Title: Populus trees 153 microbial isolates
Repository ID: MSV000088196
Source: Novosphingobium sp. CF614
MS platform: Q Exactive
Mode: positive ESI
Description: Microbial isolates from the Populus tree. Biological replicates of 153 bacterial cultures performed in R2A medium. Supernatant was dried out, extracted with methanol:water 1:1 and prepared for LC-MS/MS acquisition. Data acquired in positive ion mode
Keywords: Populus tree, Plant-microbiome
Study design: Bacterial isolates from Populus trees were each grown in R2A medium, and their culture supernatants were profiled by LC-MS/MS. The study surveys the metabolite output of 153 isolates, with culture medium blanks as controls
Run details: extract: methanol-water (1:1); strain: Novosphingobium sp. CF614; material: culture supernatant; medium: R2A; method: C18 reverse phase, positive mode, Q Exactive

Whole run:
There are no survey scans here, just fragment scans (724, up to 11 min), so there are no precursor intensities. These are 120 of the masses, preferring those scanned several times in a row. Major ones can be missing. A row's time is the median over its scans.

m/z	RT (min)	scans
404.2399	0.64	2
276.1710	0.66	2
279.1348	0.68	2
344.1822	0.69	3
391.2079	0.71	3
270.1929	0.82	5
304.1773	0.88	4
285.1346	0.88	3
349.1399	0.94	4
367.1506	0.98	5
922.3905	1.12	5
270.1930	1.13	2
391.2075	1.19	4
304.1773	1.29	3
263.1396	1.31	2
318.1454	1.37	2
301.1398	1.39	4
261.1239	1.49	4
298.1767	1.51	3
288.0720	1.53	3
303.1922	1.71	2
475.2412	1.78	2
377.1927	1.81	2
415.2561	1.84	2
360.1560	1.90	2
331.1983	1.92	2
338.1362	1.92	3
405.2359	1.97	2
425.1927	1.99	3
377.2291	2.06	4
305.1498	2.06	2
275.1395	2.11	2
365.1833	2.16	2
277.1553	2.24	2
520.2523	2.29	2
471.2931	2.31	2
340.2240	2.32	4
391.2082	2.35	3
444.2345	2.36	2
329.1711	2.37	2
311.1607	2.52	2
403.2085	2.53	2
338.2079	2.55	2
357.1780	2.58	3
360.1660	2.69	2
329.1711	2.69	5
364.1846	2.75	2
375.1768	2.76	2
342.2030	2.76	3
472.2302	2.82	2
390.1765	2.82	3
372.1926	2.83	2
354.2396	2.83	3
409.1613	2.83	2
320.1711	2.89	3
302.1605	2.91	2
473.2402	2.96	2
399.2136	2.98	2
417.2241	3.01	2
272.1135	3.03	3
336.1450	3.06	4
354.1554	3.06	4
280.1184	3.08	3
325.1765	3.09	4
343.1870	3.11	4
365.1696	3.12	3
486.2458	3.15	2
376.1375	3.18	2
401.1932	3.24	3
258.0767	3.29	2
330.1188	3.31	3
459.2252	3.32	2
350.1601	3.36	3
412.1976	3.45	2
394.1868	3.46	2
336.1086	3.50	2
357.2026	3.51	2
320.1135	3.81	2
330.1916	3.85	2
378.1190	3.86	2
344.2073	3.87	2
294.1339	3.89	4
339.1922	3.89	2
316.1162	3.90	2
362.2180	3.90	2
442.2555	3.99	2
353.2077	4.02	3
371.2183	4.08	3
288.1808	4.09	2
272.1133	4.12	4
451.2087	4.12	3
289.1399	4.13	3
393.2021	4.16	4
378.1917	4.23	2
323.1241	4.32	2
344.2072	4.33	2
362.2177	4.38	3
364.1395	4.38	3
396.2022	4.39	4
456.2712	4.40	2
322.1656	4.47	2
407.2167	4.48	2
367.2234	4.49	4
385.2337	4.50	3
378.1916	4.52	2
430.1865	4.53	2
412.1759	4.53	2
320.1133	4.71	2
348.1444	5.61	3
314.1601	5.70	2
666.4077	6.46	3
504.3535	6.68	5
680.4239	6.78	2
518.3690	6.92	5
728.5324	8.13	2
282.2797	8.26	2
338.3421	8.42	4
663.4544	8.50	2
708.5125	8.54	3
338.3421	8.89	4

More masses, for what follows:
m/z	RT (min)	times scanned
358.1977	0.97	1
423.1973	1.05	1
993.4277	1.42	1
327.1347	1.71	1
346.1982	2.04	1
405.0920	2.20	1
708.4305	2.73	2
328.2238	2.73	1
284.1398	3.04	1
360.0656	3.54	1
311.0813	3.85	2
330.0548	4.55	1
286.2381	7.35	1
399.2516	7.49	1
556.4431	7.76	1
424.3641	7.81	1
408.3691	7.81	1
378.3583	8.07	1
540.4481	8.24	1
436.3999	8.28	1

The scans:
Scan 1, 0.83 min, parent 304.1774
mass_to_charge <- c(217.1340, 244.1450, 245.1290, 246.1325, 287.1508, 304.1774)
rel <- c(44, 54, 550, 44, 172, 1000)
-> Tentatively N=C(N)NCCCC1NC(=O)C(Cc2ccccc2)NC1=O or a related isomer (C15H21N5O2, [M+H]+). (p = 0.65).
Peak formulas, by exact mass: 217.1340 C13H17N2O+ loss of C2H5N3O; 244.1450 C14H18N3O+ loss of CH4N2O; 245.1290 C14H17N2O2+ loss of CH5N3; 287.1508 C15H19N4O2+ loss of NH3; 304.1774 C15H22N5O2+ (precursor)

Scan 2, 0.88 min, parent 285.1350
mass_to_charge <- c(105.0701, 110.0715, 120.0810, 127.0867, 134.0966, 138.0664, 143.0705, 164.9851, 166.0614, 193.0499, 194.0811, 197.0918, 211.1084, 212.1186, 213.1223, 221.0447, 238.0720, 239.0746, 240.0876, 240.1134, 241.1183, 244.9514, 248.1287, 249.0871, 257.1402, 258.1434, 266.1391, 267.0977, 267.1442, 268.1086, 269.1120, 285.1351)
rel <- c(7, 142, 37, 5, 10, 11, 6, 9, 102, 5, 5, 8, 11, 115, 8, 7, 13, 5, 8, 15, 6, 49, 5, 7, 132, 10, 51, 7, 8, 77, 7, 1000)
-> Tentatively CYCLO(-HIS-PHE), O=C1NC(Cc2cnc[nH]2)C(=O)NC1Cc1ccccc1 or a related isomer (C15H16N4O2, [M+H]+). (p = 0.63).
Peak formulas, by exact mass: 105.0701 C8H9+ loss of C7H8N4O2; 110.0715 C5H8N3+ loss of C10H9NO2; 120.0810 C8H10N+ loss of C7H7N3O2; 134.0966 C9H12N+ loss of C6H5N3O2; 138.0664 C6H8N3O+ loss of C9H9NO; 166.0614 C7H8N3O2+ loss of C8H9N; 212.1186 C13H14N3+ loss of C2H3NO2; 240.1134 C14H14N3O+ loss of CH3NO; 257.1402 C14H17N4O+ loss of CO; 268.1086 C15H14N3O2+ loss of NH3; 285.1351 C15H17N4O2+ (precursor)

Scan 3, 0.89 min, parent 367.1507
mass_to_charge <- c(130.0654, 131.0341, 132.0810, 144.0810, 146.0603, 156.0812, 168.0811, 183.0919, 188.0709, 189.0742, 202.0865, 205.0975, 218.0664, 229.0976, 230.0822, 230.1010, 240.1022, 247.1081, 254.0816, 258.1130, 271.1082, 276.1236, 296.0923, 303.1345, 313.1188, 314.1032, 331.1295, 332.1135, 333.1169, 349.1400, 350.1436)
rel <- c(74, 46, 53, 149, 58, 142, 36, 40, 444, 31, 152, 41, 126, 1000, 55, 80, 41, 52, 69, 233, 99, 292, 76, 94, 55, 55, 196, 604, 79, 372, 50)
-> [M+H]+ of C17H22N2O7; probably 1-beta-D-Glucopyranosyl-L-tryptophan, NC(Cc1cn(C2OC(CO)C(O)C(O)C2O)c2ccccc12)C(=O)O or a near isomer. (p = 0.84).
Peak formulas, by exact mass: 130.0654 C9H8N+; 131.0341 C5H7O4+; 132.0810 C9H10N+; 144.0810 C10H10N+; 146.0603 C9H8NO+; 156.0812 C11H10N+; 183.0919 C12H11N2+ loss of C5H12O7; 188.0709 C11H10NO2+ loss of C6H13NO5; 202.0865 C12H12NO2+ loss of C5H11NO5; 205.0975 C11H13N2O2+ loss of C6H10O5; 218.0664 C8H12NO6+ loss of C9H11NO; 229.0976 C13H13N2O2+ loss of C4H10O5; 230.0822 C13H12NO3+ loss of C4H11NO4; 240.1022 C15H14NO2+; 247.1081 C13H15N2O3+ loss of C4H8O4; 254.0816 C15H12NO3+; 258.1130 C15H16NO3+ loss of C2H7NO4; 271.1082 C15H15N2O3+; 276.1236 C15H18NO4+ loss of C2H5NO3; 296.0923 C17H14NO4+; 303.1345 C16H19N2O4+ loss of CH2O2 + H2O; 313.1188 C17H17N2O4+ loss of 3 H2O; 314.1032 C17H16NO5+ loss of 2 H2O + NH3; 331.1295 C17H19N2O5+ loss of 2 H2O; 332.1135 C17H18NO6+ loss of H2O + NH3; 349.1400 C17H21N2O6+ loss of H2O

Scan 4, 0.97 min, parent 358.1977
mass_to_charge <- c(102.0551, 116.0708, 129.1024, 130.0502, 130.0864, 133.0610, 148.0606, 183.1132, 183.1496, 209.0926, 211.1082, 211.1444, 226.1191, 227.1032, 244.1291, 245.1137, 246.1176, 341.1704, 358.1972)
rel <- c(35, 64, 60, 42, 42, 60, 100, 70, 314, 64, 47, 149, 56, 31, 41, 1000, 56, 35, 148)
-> Tentatively Ile-Pro-Glu, CCC(C)C(N)C(=O)N1CCCC1C(=O)NC(CCC(=O)O)C(=O)O or a related isomer (C16H27N3O6, [M+H]+). (p = 0.52).
Candidates for C16H27N3O6 [M+H]+, with the chance of each: Ile-Pro-Glu, CCC(C)C(N)C(=O)N1CCCC1C(=O)NC(CCC(=O)O)C(=O)O (0.16); Leu-Pro-Glu, CC(C)CC(N)C(=O)N1CCCC1C(=O)NC(CCC(=O)O)C(=O)O (0.10); other (0.74)
Peak formulas, by exact mass: 116.0708 C5H10NO2+; 129.1024 C6H13N2O+; 130.0502 C5H8NO3+; 130.0864 C6H12NO2+; 133.0610 C4H9N2O3+; 148.0606 C5H10NO4+; 183.1132 C9H15N2O2+ loss of C7H13NO4; 183.1496 C10H19N2O+ loss of C6H9NO5; 209.0926 C10H13N2O3+ loss of C6H15NO3; 211.1082 C10H15N2O3+ loss of C6H13NO3; 211.1444 C11H19N2O2+ loss of C5H9NO4; 226.1191 C10H16N3O3+ loss of C6H12O3; 244.1291 C10H18N3O4+ loss of C6H10O2; 245.1137 C10H17N2O5+ loss of C6H11NO; 358.1972 C16H28N3O6+ (precursor)

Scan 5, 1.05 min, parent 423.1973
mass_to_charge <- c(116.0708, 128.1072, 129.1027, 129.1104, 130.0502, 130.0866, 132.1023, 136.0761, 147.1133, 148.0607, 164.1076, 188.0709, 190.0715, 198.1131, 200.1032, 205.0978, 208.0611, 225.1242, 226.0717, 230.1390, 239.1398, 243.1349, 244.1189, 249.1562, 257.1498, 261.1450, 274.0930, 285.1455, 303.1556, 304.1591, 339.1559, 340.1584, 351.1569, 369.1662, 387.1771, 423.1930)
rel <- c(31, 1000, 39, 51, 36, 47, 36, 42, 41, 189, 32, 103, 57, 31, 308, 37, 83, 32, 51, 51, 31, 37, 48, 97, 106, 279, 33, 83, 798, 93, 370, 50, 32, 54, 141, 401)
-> Tentatively N-Fructosyl isoleucylglutamate, CCC(C)C(NCC1(O)OCC(O)C(O)C1O)C(=O)NC(CCC(=O)O)C(=O)O or a related isomer (C17H30N2O10, [M+H]+). (p = 0.51).
Peak formulas, by exact mass: 128.1072 C7H14NO+; 130.0866 C6H12NO2+; 136.0761 C8H10NO+; 147.1133 C6H15N2O2+; 148.0607 C5H10NO4+; 188.0709 C11H10NO2+; 190.0715 C7H12NO5+; 208.0611 C10H10NO4+; 226.0717 C10H12NO5+; 230.1390 C11H20NO4+ loss of C6H11NO6; 244.1189 C11H18NO5+ loss of C6H13NO5; 257.1498 C12H21N2O4+ loss of C5H10O6; 261.1450 C11H21N2O5+ loss of C6H10O5; 285.1455 C13H21N2O5+ loss of C4H10O5; 303.1556 C13H23N2O6+ loss of C4H8O4; 339.1559 C16H23N2O6+; 369.1662 C17H25N2O7+ loss of 3 H2O; 387.1771 C17H27N2O8+ loss of 2 H2O; 423.1930 C17H31N2O10+ (precursor)

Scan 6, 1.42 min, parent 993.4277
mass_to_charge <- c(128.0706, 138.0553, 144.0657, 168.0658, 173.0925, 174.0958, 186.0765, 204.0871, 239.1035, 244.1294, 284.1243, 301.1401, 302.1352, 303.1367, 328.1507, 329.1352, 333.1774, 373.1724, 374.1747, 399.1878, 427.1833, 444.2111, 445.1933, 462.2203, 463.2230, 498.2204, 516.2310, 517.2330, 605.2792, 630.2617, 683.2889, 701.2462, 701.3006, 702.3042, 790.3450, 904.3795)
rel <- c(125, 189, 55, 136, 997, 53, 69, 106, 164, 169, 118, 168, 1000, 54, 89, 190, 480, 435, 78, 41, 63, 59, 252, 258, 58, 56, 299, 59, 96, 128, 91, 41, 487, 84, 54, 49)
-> Tentatively CC(=O)NC1C(OC2C3COC(O3)C(NC(C)=O)C2OC(C)C(=O)NC(C)C(=O)NC(CCC(=O)NC(CCCC(N)C(=O)O)C(=O)NC(C)C(=O)NC(C)C(=O)O)C(=O)O)OC(CO)C(O)C1O or a related isomer (C40H64N8O21, [M+H]+). (p = 0.51). Class: Carboxylic acids and derivatives.
Candidates for C40H64N8O21 [M+H]+, with the chance of each: CC(=O)NC1C(OC2C3COC(O3)C(NC(C)=O)C2OC(C)C(=O)NC(C)C(=O)NC(CCC(=O)NC(CCCC(N)C(=O)O)C(=O)NC(C)C(=O)NC(C)C(=O)O)C(=O)O)OC(CO)C(O)C1O (0.18); other (0.82)
Peak formulas, by exact mass: 128.0706 C6H10NO2+; 138.0553 C7H8NO2+; 144.0657 C6H10NO3+; 168.0658 C8H10NO3+; 173.0925 C7H13N2O3+; 186.0765 C8H12NO4+; 204.0871 C8H14NO5+; 244.1294 C10H18N3O4+; 284.1243 C12H18N3O5+; 904.3795 C37H58N7O19+ loss of C3H7NO2

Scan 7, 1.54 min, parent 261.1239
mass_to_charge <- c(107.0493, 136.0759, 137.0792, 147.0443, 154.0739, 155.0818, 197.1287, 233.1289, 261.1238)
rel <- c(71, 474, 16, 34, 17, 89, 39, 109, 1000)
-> Level 3: C14H16N2O3 | [M+H]+ | cyclo(tyrosyl-prolyl) or isomer | C1CCC2C(O)=NC(Cc3ccc(O)cc3)C(=O)N12. Class: Organic acids and derivatives / Carboxylic acids and derivatives.
Peak formulas, by exact mass: 107.0493 C7H7O+ loss of C7H10N2O2; 136.0759 C8H10NO+ loss of C6H7NO2; 147.0443 C9H7O2+ loss of C5H10N2O; 155.0818 C7H11N2O2+ loss of C7H6O; 233.1289 C13H17N2O2+ loss of CO; 261.1238 C14H17N2O3+ (precursor)

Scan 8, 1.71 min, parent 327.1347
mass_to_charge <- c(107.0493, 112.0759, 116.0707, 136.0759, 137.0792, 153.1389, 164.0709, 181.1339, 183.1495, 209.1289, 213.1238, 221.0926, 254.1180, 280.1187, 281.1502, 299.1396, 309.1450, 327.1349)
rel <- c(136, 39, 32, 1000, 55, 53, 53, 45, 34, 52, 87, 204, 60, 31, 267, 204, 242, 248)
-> Tentatively O=C1NC(Cc2ccc(O)cc2)C(=O)NC1Cc1ccc(O)cc1 or a related isomer (C18H18N2O4, [M+H]+). (p = 0.64).
Peak formulas, by exact mass: 107.0493 C7H7O+; 136.0759 C8H10NO+ loss of C10H9NO3; 164.0709 C9H10NO2+ loss of C9H9NO2; 221.0926 C11H13N2O3+ loss of C7H6O; 254.1180 C16H16NO2+ loss of C2H3NO2; 299.1396 C17H19N2O3+ loss of CO; 327.1349 C18H19N2O4+ (precursor)

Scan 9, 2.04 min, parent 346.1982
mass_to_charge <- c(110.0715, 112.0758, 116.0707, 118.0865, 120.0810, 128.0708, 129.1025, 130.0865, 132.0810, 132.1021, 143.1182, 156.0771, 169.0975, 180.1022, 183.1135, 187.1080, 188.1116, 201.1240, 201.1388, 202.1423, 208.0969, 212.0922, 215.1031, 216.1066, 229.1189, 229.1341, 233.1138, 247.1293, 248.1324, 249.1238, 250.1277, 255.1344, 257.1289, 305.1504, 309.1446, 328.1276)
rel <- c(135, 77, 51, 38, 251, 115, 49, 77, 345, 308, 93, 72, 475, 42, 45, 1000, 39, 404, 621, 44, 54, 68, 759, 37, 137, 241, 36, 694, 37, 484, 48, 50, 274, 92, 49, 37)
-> Tentatively Ile-Asp-Val, CCC(C)C(N)C(=O)NC(CC(=O)O)C(=O)NC(C(=O)O)C(C)C or a related isomer (C15H27N3O6, [M+H]+). (p = 0.51). Class: Polypeptides.
Peak formulas, by exact mass: 110.0715 C5H8N3+; 112.0758 C6H10NO+; 116.0707 C5H10NO2+; 120.0810 C8H10N+; 128.0708 C6H10NO2+; 129.1025 C6H13N2O+; 130.0865 C6H12NO2+; 132.0810 C9H10N+; 132.1021 C6H14NO2+; 143.1182 C7H15N2O+; 156.0771 C6H10N3O2+ loss of C9H18O4; 169.0975 C8H13N2O2+ loss of C7H15NO4; 180.1022 C10H14NO2+ loss of C5H14N2O4; 183.1135 C9H15N2O2+ loss of C6H13NO4; 187.1080 C8H15N2O3+ loss of C7H13NO3; 201.1240 C9H17N2O3+ loss of C6H11NO3; 201.1388 C13H17N2+; 212.0922 C10H14NO4+ loss of C5H14N2O2; 215.1031 C9H15N2O4+ loss of C6H13NO2; 229.1189 C10H17N2O4+ loss of C5H11NO2; 229.1341 C14H17N2O+; 247.1293 C10H19N2O5+ loss of C5H9NO; 249.1238 C13H17N2O3+; 255.1344 C12H19N2O4+ loss of C3H9NO2; 257.1289 C15H17N2O2+

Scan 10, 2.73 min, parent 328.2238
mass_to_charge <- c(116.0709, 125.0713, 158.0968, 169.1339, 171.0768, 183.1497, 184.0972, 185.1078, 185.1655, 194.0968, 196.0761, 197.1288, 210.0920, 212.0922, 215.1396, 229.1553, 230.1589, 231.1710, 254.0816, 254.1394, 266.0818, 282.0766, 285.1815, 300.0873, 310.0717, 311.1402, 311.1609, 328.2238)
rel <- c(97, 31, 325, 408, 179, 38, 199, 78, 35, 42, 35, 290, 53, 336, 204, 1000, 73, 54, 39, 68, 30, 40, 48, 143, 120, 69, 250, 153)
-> Tentatively CCC(C)C(NC(=O)C1CCCN1C(=O)C(N)C(C)C)C(=O)O or a related isomer (C16H29N3O4, [M+H]+). (p = 0.50).
Peak formulas, by exact mass: 116.0709 C5H10NO2+; 158.0968 C11H12N+; 169.1339 C9H17N2O+ loss of C7H13NO3; 171.0768 C7H11N2O3+ loss of C9H19NO; 184.0972 C9H14NO3+ loss of C7H16N2O; 197.1288 C10H17N2O2+ loss of C6H13NO2; 212.0922 C10H14NO4+ loss of C6H16N2; 215.1396 C10H19N2O3+ loss of C6H11NO; 229.1553 C11H21N2O3+ loss of C5H9NO; 231.1710 C11H23N2O3+ loss of C5H7NO; 254.1394 C13H20NO4+ loss of C3H10N2; 285.1815 C14H25N2O4+ loss of C2H5N; 328.2238 C16H30N3O4+ (precursor)

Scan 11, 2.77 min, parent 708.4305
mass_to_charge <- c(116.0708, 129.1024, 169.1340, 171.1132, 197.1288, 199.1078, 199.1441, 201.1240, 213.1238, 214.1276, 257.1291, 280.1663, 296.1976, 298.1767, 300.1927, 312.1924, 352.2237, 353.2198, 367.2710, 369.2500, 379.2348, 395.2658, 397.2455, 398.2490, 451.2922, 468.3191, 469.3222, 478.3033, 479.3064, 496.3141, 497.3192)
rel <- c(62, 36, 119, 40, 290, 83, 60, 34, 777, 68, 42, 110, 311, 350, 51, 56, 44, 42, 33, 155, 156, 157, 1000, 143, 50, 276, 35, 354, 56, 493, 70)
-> [M+H]+ of C34H57N7O9; probably CC(C)C(NC(=O)C(NC(=O)C1CCCN1C(=O)C(N)C(C)O)C(C)C)C(=O)NC(C(=O)N1CCCC1C(=O)N1CCCC1C(=O)O)C(C)C or a near isomer. (p = 0.80). Class: Polypeptides.
Peak formulas, by exact mass: 116.0708 C5H10NO2+; 169.1340 C9H17N2O+; 171.1132 C8H15N2O2+; 197.1288 C10H17N2O2+; 199.1078 C9H15N2O3+; 199.1441 C10H19N2O2+; 213.1238 C10H17N2O3+; 257.1291 C15H17N2O2+; 280.1663 C14H22N3O3+; 296.1976 C15H26N3O3+; 379.2348 C19H31N4O4+; 397.2455 C19H33N4O5+; 468.3191 C23H42N5O5+; 496.3141 C24H42N5O6+

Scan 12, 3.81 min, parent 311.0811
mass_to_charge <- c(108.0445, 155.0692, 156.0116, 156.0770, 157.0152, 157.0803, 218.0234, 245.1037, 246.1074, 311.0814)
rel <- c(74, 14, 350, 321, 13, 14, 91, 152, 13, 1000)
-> Putatively Sulfadimethoxine (C12H14N4O4S, [M+H]+): COc1cc(NS(=O)(=O)c2ccc(N)cc2)nc(OC)n1. Compound class: Benzenoids / Benzene and substituted derivatives.
Peak formulas, by exact mass: 108.0445 C6H6NO+; 156.0116 C6H6NO2S+ from *S(=O)(=O)c1ccc(N)cc1; 156.0770 C6H10N3O2+ from *Nc1cc(OC)nc(OC)n1; 218.0234 C6H8N3O4S+ from *S(=O)(=O)Nc1cc(OC)nc(OC)n1; 245.1037 C12H13N4O2+ loss of H2O2S; 311.0814 C12H15N4O4S+ (precursor)

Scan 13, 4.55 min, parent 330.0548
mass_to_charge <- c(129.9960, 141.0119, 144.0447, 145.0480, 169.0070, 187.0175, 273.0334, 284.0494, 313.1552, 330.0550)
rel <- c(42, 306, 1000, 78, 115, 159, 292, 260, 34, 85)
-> Likely Indolokine A3, O=C(O)CNC(=O)c1csc(C(=O)c2c[nH]c3ccccc23)n1 (C15H11N3O4S, [M+H]+). (p = 0.78). Class: Carboxylic acids and derivatives.
Candidates for C15H11N3O4S [M+H]+, with the chance of each: Indolokine A3, O=C(O)CNC(=O)c1csc(C(=O)c2c[nH]c3ccccc23)n1 (0.78); other (0.22)
Peak formulas, by exact mass: 129.9960 C4H4NO2S+; 141.0119 C5H5N2OS+ loss of C10H7NO3; 144.0447 C9H6NO+ from *C(=O)c1c[nH]c2ccccc12; 169.0070 C6H5N2O2S+ loss of C9H7NO2; 273.0334 C13H9N2O3S+ loss of C2H3NO; 284.0494 C14H10N3O2S+ loss of CH2O2; 330.0550 C15H12N3O4S+ (precursor)

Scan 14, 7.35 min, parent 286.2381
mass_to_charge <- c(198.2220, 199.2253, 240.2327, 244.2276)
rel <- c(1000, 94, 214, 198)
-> Tentatively 2-acetamidotetradecanoic acid, CCCCCCCCCCCCC(NC(C)=O)C(=O)O or a related isomer (C16H31NO3, [M+H]+). (p = 0.55). Class: Carboxylic acids and derivatives.
Peak formulas, by exact mass: 198.2220 C13H28N+ loss of C3H4O3; 240.2327 C15H30NO+ loss of CH2O2; 244.2276 C14H30NO2+ loss of C2H2O

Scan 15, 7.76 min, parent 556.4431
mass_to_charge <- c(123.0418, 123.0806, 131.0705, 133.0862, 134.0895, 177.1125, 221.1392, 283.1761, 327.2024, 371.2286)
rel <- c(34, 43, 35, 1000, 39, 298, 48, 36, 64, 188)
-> Tentatively Octaethylene glycol monododecyl ether, CCCCCCCCCCCCOCCOCCOCCOCCOCCOCCOCCOCCO or a related isomer (C28H58O9, [M+NH4]+). (p = 0.67). Class: Organooxygen compounds.
Peak formulas, by exact mass: 123.0806 C8H11O+; 133.0862 C6H13O3+; 177.1125 C8H17O4+; 221.1392 C10H21O5+; 327.2024 C14H31O8+; 371.2286 C16H35O9+ loss of C12H27N

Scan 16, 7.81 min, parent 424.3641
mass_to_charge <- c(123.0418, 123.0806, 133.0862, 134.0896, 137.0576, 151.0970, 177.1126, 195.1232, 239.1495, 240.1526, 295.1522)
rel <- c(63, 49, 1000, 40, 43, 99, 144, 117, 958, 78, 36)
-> [M+NH4]+ of C22H46O6; probably Laureth-5, CCCCCCCCCCCCOCCOCCOCCOCCOCCO or a near isomer. (p = 0.79). Class: Organooxygen compounds.
Candidates for C22H46O6 [M+NH4]+, with the chance of each: Laureth-5, CCCCCCCCCCCCOCCOCCOCCOCCOCCO (0.44); CCCCCCCCCCC(C)OCCOCCOCCOCCOCCO (0.17); CCCCCCCCCC(CC)OCCOCCOCCOCCOCCO (0.04); CCCCCCCC(CCCC)OCCOCCOCCOCCOCCO (0.03); other (0.32)
Peak formulas, by exact mass: 123.0806 C8H11O+; 151.0970 C6H15O4+; 195.1232 C8H19O5+; 239.1495 C10H23O6+ loss of C12H27N

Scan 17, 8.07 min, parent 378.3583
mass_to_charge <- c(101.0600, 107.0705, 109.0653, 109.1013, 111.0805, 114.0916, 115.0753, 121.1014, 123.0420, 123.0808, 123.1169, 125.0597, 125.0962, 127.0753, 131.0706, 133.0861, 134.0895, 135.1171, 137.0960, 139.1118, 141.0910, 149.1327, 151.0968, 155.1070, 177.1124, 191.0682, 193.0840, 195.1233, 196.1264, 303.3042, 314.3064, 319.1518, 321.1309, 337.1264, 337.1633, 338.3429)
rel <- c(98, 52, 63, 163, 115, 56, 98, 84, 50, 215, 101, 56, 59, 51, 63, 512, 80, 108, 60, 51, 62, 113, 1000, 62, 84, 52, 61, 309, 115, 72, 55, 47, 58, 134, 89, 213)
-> Tentatively 2-[2-(2-pentadecoxyethoxy)ethoxy]ethanol, CCCCCCCCCCCCCCCOCCOCCOCCO or a related isomer (C21H44O4, [M+NH4]+). (p = 0.53).
Peak formulas, by exact mass: 101.0600 C5H9O2+; 107.0705 C4H11O3+; 109.0653 C7H9O+; 109.1013 C8H13+; 111.0805 C7H11O+; 115.0753 C6H11O2+; 121.1014 C9H13+; 123.0808 C8H11O+; 123.1169 C9H15+; 125.0962 C8H13O+; 127.0753 C7H11O2+; 131.0706 C6H11O3+; 135.1171 C10H15+; 137.0960 C9H13O+; 139.1118 C9H15O+; 141.0910 C8H13O2+; 149.1327 C11H17+; 151.0968 C6H15O4+; 155.1070 C9H15O2+; 314.3064 C19H40NO2+

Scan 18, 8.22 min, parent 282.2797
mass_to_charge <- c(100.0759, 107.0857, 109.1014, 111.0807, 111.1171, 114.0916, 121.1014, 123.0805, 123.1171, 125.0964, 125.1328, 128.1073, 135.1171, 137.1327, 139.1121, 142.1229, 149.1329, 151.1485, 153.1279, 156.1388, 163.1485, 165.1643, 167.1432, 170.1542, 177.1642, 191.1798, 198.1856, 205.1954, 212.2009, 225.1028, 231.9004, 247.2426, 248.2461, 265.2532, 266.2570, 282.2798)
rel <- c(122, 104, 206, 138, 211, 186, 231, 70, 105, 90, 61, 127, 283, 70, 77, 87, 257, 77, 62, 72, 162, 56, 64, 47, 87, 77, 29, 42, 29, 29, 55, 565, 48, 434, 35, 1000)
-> Tentatively the lipid FA 18:1 amide (C18H35NO, [M+H]+). (p = 0.52).
Peak formulas, by exact mass: 100.0759 C5H10NO+ loss of C13H26; 107.0857 C8H11+; 109.1014 C8H13+ loss of C10H23NO; 111.0807 C7H11O+ loss of C11H25N; 111.1171 C8H15+ loss of C10H21NO; 114.0916 C6H12NO+ loss of C12H24; 121.1014 C9H13+; 123.0805 C8H11O+; 123.1171 C9H15+ loss of C9H21NO; 125.0964 C8H13O+ loss of C10H23N; 125.1328 C9H17+ loss of C9H19NO; 128.1073 C7H14NO+ loss of C11H22; 135.1171 C10H15+; 137.1327 C10H17+ loss of C8H19NO; 139.1121 C9H15O+ loss of C9H21N; 142.1229 C8H16NO+ loss of C10H20; 149.1329 C11H17+; 151.1485 C11H19+ loss of C7H17NO; 153.1279 C10H17O+ loss of C8H19N; 156.1388 C9H18NO+ loss of C9H18; 165.1643 C12H21+ loss of C6H15NO; 167.1432 C11H19O+ loss of C7H17N; 170.1542 C10H20NO+ loss of C8H16; 198.1856 C12H24NO+ loss of C6H12; 205.1954 C15H25+; 212.2009 C13H26NO+ loss of C5H10; 247.2426 C18H31+ loss of H2O + NH3; 265.2532 C18H33O+ loss of NH3; 282.2798 C18H36NO+ (precursor)

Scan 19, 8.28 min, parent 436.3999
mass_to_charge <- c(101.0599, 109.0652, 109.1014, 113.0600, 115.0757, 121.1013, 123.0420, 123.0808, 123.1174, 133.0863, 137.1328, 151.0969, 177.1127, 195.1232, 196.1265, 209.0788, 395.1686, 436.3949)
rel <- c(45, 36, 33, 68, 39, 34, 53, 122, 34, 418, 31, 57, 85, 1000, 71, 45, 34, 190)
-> Tentatively 2-[2-[2-(2-hexadecoxyethoxy)ethoxy]ethoxy]ethanol, CCCCCCCCCCCCCCCCOCCOCCOCCOCCO or a related isomer (C24H50O5, [M+NH4]+). (p = 0.68). Class: Organooxygen compounds.
Peak formulas, by exact mass: 101.0599 C5H9O2+; 113.0600 C6H9O2+; 123.0808 C8H11O+; 151.0969 C6H15O4+; 195.1232 C8H19O5+; 436.3949 C24H54NO5+ (precursor)

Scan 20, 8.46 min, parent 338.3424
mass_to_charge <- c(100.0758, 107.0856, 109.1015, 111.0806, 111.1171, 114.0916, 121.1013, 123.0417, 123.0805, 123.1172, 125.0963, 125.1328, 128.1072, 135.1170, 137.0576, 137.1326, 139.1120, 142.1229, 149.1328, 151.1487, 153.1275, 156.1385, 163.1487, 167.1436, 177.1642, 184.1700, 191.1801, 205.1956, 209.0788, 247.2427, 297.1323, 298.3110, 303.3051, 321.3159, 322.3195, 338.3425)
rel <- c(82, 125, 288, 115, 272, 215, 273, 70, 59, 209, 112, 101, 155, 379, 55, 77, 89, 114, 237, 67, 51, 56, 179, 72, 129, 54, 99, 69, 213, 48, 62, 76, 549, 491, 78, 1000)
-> Level 3: C22H43NO | [M+H]+ | FA 22:1 amide or isomer.
Peak formulas, by exact mass: 100.0758 C5H10NO+; 107.0856 C8H11+; 109.1015 C8H13+; 111.1171 C8H15+; 114.0916 C6H12NO+; 121.1013 C9H13+; 123.1172 C9H15+; 125.0963 C8H13O+; 128.1072 C7H14NO+; 135.1170 C10H15+; 137.1326 C10H17+; 139.1120 C9H15O+ loss of C13H29N; 142.1229 C8H16NO+ loss of C14H28; 149.1328 C11H17+; 153.1275 C10H17O+ loss of C12H27N; 156.1385 C9H18NO+ loss of C13H26; 163.1487 C12H19+; 167.1436 C11H19O+ loss of C11H25N; 177.1642 C13H21+; 184.1700 C11H22NO+ loss of C11H22; 303.3051 C22H39+ loss of H2O + NH3; 321.3159 C22H41O+ loss of NH3; 338.3425 C22H44NO+ (precursor)

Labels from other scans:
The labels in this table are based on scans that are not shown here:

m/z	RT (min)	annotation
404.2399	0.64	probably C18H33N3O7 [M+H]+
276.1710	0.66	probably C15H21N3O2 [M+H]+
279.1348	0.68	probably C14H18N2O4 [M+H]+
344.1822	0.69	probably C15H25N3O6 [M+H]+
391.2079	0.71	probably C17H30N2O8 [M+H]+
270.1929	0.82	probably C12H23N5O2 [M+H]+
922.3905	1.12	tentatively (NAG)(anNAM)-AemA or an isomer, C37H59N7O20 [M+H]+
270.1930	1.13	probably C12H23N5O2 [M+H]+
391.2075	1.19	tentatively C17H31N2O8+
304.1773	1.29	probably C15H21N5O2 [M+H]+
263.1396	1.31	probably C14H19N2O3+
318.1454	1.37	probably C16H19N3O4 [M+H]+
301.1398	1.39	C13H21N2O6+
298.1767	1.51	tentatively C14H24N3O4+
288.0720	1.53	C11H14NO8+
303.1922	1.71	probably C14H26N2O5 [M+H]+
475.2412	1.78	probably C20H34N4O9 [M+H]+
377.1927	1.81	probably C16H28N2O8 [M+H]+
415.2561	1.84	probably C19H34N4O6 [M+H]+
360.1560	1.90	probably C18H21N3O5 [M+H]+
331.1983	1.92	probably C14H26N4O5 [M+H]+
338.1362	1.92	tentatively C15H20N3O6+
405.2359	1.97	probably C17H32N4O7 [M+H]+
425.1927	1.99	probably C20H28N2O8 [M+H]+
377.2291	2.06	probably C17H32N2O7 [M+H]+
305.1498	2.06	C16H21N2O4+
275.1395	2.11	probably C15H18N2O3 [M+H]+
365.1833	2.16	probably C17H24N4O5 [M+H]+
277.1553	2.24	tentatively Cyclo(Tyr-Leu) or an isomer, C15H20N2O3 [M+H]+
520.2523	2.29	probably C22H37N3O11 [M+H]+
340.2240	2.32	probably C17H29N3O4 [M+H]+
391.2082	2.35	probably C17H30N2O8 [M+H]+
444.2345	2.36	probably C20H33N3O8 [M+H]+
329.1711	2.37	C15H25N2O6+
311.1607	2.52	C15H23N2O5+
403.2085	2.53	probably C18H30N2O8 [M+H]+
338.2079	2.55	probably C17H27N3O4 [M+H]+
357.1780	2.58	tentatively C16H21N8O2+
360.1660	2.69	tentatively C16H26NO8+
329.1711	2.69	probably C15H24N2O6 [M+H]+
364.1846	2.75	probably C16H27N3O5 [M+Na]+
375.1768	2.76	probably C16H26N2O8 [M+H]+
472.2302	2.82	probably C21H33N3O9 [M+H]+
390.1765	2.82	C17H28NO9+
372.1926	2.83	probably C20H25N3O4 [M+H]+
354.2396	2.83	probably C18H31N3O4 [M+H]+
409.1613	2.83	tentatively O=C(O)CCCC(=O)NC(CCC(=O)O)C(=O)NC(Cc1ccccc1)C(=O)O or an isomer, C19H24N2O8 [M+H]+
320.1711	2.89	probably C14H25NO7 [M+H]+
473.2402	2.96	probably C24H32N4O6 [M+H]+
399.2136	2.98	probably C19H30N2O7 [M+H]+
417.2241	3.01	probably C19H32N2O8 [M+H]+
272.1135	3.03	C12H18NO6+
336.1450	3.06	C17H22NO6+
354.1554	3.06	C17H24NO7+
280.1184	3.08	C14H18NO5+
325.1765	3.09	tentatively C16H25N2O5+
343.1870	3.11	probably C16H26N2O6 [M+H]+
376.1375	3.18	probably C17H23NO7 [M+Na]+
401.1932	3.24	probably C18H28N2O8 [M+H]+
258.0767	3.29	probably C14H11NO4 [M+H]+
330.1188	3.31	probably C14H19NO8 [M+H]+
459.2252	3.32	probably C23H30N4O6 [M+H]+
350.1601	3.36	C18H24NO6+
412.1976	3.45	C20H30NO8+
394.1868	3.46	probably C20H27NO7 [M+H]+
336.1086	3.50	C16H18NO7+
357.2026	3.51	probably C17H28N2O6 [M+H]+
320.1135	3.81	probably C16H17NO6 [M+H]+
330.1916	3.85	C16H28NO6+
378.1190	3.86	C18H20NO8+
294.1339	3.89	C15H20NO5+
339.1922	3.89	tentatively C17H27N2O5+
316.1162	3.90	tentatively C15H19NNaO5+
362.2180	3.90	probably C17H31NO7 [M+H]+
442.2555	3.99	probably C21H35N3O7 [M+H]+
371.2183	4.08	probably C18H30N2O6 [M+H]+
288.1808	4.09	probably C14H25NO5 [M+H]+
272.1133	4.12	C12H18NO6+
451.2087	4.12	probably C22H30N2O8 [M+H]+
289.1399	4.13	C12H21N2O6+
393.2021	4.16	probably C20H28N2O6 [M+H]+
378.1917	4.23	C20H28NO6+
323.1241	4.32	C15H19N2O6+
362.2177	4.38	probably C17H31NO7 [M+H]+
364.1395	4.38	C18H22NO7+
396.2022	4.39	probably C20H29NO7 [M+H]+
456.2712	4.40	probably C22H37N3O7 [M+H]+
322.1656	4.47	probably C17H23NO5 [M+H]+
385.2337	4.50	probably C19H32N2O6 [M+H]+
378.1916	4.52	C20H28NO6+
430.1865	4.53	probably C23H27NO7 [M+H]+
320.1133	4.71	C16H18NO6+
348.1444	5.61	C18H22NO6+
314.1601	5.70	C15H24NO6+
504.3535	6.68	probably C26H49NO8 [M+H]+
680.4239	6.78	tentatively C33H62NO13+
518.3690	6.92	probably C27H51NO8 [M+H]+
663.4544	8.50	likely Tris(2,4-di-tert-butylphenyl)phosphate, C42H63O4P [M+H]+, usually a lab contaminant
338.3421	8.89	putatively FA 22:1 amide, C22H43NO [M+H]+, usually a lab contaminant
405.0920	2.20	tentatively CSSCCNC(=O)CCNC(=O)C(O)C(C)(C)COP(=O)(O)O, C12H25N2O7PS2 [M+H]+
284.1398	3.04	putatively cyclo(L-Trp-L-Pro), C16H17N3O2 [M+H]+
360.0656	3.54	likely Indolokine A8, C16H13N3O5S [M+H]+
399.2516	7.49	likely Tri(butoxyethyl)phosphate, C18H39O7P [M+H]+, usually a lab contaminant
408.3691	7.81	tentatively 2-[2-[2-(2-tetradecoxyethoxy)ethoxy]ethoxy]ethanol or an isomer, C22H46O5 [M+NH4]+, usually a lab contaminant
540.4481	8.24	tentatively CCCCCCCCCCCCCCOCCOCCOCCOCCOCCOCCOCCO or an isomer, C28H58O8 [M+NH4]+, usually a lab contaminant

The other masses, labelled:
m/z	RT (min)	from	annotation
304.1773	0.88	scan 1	tentatively N=C(N)NCCCC1NC(=O)C(Cc2ccccc2)NC1=O or an isomer, C15H21N5O2 [M+H]+
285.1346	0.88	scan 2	tentatively CYCLO(-HIS-PHE) or an isomer, C15H16N4O2 [M+H]+
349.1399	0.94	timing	probably [M+H-H2O]+ of the molecule that gives 367.1506 (likely 1-beta-D-Glucopyranosyl-L-tryptophan or an isomer)
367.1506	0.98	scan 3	likely 1-beta-D-Glucopyranosyl-L-tryptophan or an isomer, C17H22N2O7 [M+H]+
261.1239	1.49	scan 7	tentatively cyclo(tyrosyl-prolyl) or an isomer, C14H16N2O3 [M+H]+
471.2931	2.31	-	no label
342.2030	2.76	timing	probably [M+H]+ of the molecule that gives 364.1846 (C16H27N3O5)
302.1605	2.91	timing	probably [M+H-H2O]+ of the molecule that gives 320.1711 (C14H25NO7)
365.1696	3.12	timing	probably [M+Na]+ of the molecule that gives 343.1870 (C16H26N2O6)
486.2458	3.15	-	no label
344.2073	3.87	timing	probably [M+H-H2O]+ of the molecule that gives 362.2180 (C17H31NO7)
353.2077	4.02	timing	probably [M+H-H2O]+ of the molecule that gives 371.2183 (C18H30N2O6)
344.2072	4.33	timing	probably [M+H-H2O]+ of the molecule that gives 362.2177 (C17H31NO7)
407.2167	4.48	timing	probably [M+Na]+ of the molecule that gives 385.2337 (C19H32N2O6)
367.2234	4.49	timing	probably [M+H-H2O]+ of the molecule that gives 385.2337 (C19H32N2O6)
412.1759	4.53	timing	probably [M+H-H2O]+ of the molecule that gives 430.1865 (C23H27NO7)
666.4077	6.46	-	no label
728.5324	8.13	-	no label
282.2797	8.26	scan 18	tentatively FA 18:1 amide, C18H35NO [M+H]+, usually a lab contaminant
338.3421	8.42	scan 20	tentatively FA 22:1 amide or an isomer, C22H43NO [M+H]+, usually a lab contaminant
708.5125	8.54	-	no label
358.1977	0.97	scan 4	tentatively Ile-Pro-Glu or an isomer, C16H27N3O6 [M+H]+
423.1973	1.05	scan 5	tentatively N-Fructosyl isoleucylglutamate or an isomer, C17H30N2O10 [M+H]+
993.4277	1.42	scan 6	tentatively CC(=O)NC1C(OC2C3COC(O3)C(NC(C)=O)C2OC(C)C(=O)NC(C)C(=O)NC(CCC(=O)NC(CCCC(N)C(=O)O)C(=O)NC(C)C(=O)NC(C)C(=O)O)C(=O)O)OC(CO)C(O)C1O or an isomer, C40H64N8O21 [M+H]+
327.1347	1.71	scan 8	tentatively O=C1NC(Cc2ccc(O)cc2)C(=O)NC1Cc1ccc(O)cc1 or an isomer, C18H18N2O4 [M+H]+
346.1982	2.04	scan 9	tentatively Ile-Asp-Val or an isomer, C15H27N3O6 [M+H]+
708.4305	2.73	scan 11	likely CC(C)C(NC(=O)C(NC(=O)C1CCCN1C(=O)C(N)C(C)O)C(C)C)C(=O)NC(C(=O)N1CCCC1C(=O)N1CCCC1C(=O)O)C(C)C or an isomer, C34H57N7O9 [M+H]+
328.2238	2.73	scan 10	tentatively CCC(C)C(NC(=O)C1CCCN1C(=O)C(N)C(C)C)C(=O)O or an isomer, C16H29N3O4 [M+H]+
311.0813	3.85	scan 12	putatively Sulfadimethoxine, C12H14N4O4S [M+H]+, often an added standard
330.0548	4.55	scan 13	likely Indolokine A3, C15H11N3O4S [M+H]+
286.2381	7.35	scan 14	tentatively 2-acetamidotetradecanoic acid or an isomer, C16H31NO3 [M+H]+
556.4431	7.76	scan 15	tentatively Octaethylene glycol monododecyl ether or an isomer, C28H58O9 [M+NH4]+, usually a lab contaminant
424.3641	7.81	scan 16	likely Laureth-5 or an isomer, C22H46O6 [M+NH4]+, usually a lab contaminant
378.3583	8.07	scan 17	tentatively 2-[2-(2-pentadecoxyethoxy)ethoxy]ethanol or an isomer, C21H44O4 [M+NH4]+, usually a lab contaminant
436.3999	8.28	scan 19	tentatively 2-[2-[2-(2-hexadecoxyethoxy)ethoxy]ethoxy]ethanol or an isomer, C24H50O5 [M+NH4]+, usually a lab contaminant

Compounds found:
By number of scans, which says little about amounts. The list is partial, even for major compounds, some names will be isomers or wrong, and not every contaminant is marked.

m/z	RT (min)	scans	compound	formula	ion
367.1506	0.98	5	likely 1-beta-D-Glucopyranosyl-L-tryptophan or an isomer	C17H22N2O7	[M+H]+
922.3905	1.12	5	tentatively (NAG)(anNAM)-AemA or an isomer	C37H59N7O20	[M+H]+
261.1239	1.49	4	tentatively cyclo(tyrosyl-prolyl) or an isomer	C14H16N2O3	[M+H]+
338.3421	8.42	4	tentatively FA 22:1 amide or an isomer, usually a lab contaminant	C22H43NO	[M+H]+
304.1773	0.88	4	tentatively N=C(N)NCCCC1NC(=O)C(Cc2ccccc2)NC1=O or an isomer	C15H21N5O2	[M+H]+
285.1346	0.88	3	tentatively CYCLO(-HIS-PHE) or an isomer	C15H16N4O2	[M+H]+
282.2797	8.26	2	tentatively FA 18:1 amide, usually a lab contaminant	C18H35NO	[M+H]+
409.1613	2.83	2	tentatively O=C(O)CCCC(=O)NC(CCC(=O)O)C(=O)NC(Cc1ccccc1)C(=O)O or an isomer	C19H24N2O8	[M+H]+
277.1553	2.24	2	tentatively Cyclo(Tyr-Leu) or an isomer	C15H20N2O3	[M+H]+
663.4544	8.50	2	likely Tris(2,4-di-tert-butylphenyl)phosphate, usually a lab contaminant	C42H63O4P	[M+H]+
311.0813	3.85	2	putatively Sulfadimethoxine, often an added standard	C12H14N4O4S	[M+H]+
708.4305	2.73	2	likely CC(C)C(NC(=O)C(NC(=O)C1CCCN1C(=O)C(N)C(C)O)C(C)C)C(=O)NC(C(=O)N1CCCC1C(=O)N1CCCC1C(=O)O)C(C)C or an isomer	C34H57N7O9	[M+H]+
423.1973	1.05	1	tentatively N-Fructosyl isoleucylglutamate or an isomer	C17H30N2O10	[M+H]+
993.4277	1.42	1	tentatively CC(=O)NC1C(OC2C3COC(O3)C(NC(C)=O)C2OC(C)C(=O)NC(C)C(=O)NC(CCC(=O)NC(CCCC(N)C(=O)O)C(=O)NC(C)C(=O)NC(C)C(=O)O)C(=O)O)OC(CO)C(O)C1O or an isomer	C40H64N8O21	[M+H]+
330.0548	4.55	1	likely Indolokine A3	C15H11N3O4S	[M+H]+
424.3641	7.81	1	likely Laureth-5 or an isomer, usually a lab contaminant	C22H46O6	[M+NH4]+
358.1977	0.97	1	tentatively Ile-Pro-Glu or an isomer	C16H27N3O6	[M+H]+
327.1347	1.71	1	tentatively O=C1NC(Cc2ccc(O)cc2)C(=O)NC1Cc1ccc(O)cc1 or an isomer	C18H18N2O4	[M+H]+
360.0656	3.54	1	likely Indolokine A8	C16H13N3O5S	[M+H]+
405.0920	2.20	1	tentatively CSSCCNC(=O)CCNC(=O)C(O)C(C)(C)COP(=O)(O)O	C12H25N2O7PS2	[M+H]+
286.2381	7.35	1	tentatively 2-acetamidotetradecanoic acid or an isomer	C16H31NO3	[M+H]+
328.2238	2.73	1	tentatively CCC(C)C(NC(=O)C1CCCN1C(=O)C(N)C(C)C)C(=O)O or an isomer	C16H29N3O4	[M+H]+
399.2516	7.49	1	likely Tri(butoxyethyl)phosphate, usually a lab contaminant	C18H39O7P	[M+H]+
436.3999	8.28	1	tentatively 2-[2-[2-(2-hexadecoxyethoxy)ethoxy]ethoxy]ethanol or an isomer, usually a lab contaminant	C24H50O5	[M+NH4]+
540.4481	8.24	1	tentatively CCCCCCCCCCCCCCOCCOCCOCCOCCOCCOCCOCCO or an isomer, usually a lab contaminant	C28H58O8	[M+NH4]+
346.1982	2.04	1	tentatively Ile-Asp-Val or an isomer	C15H27N3O6	[M+H]+
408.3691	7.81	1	tentatively 2-[2-[2-(2-tetradecoxyethoxy)ethoxy]ethoxy]ethanol or an isomer, usually a lab contaminant	C22H46O5	[M+NH4]+
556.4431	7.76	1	tentatively Octaethylene glycol monododecyl ether or an isomer, usually a lab contaminant	C28H58O9	[M+NH4]+
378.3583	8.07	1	tentatively 2-[2-(2-pentadecoxyethoxy)ethoxy]ethanol or an isomer, usually a lab contaminant	C21H44O4	[M+NH4]+
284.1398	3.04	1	putatively cyclo(L-Trp-L-Pro)	C16H17N3O2	[M+H]+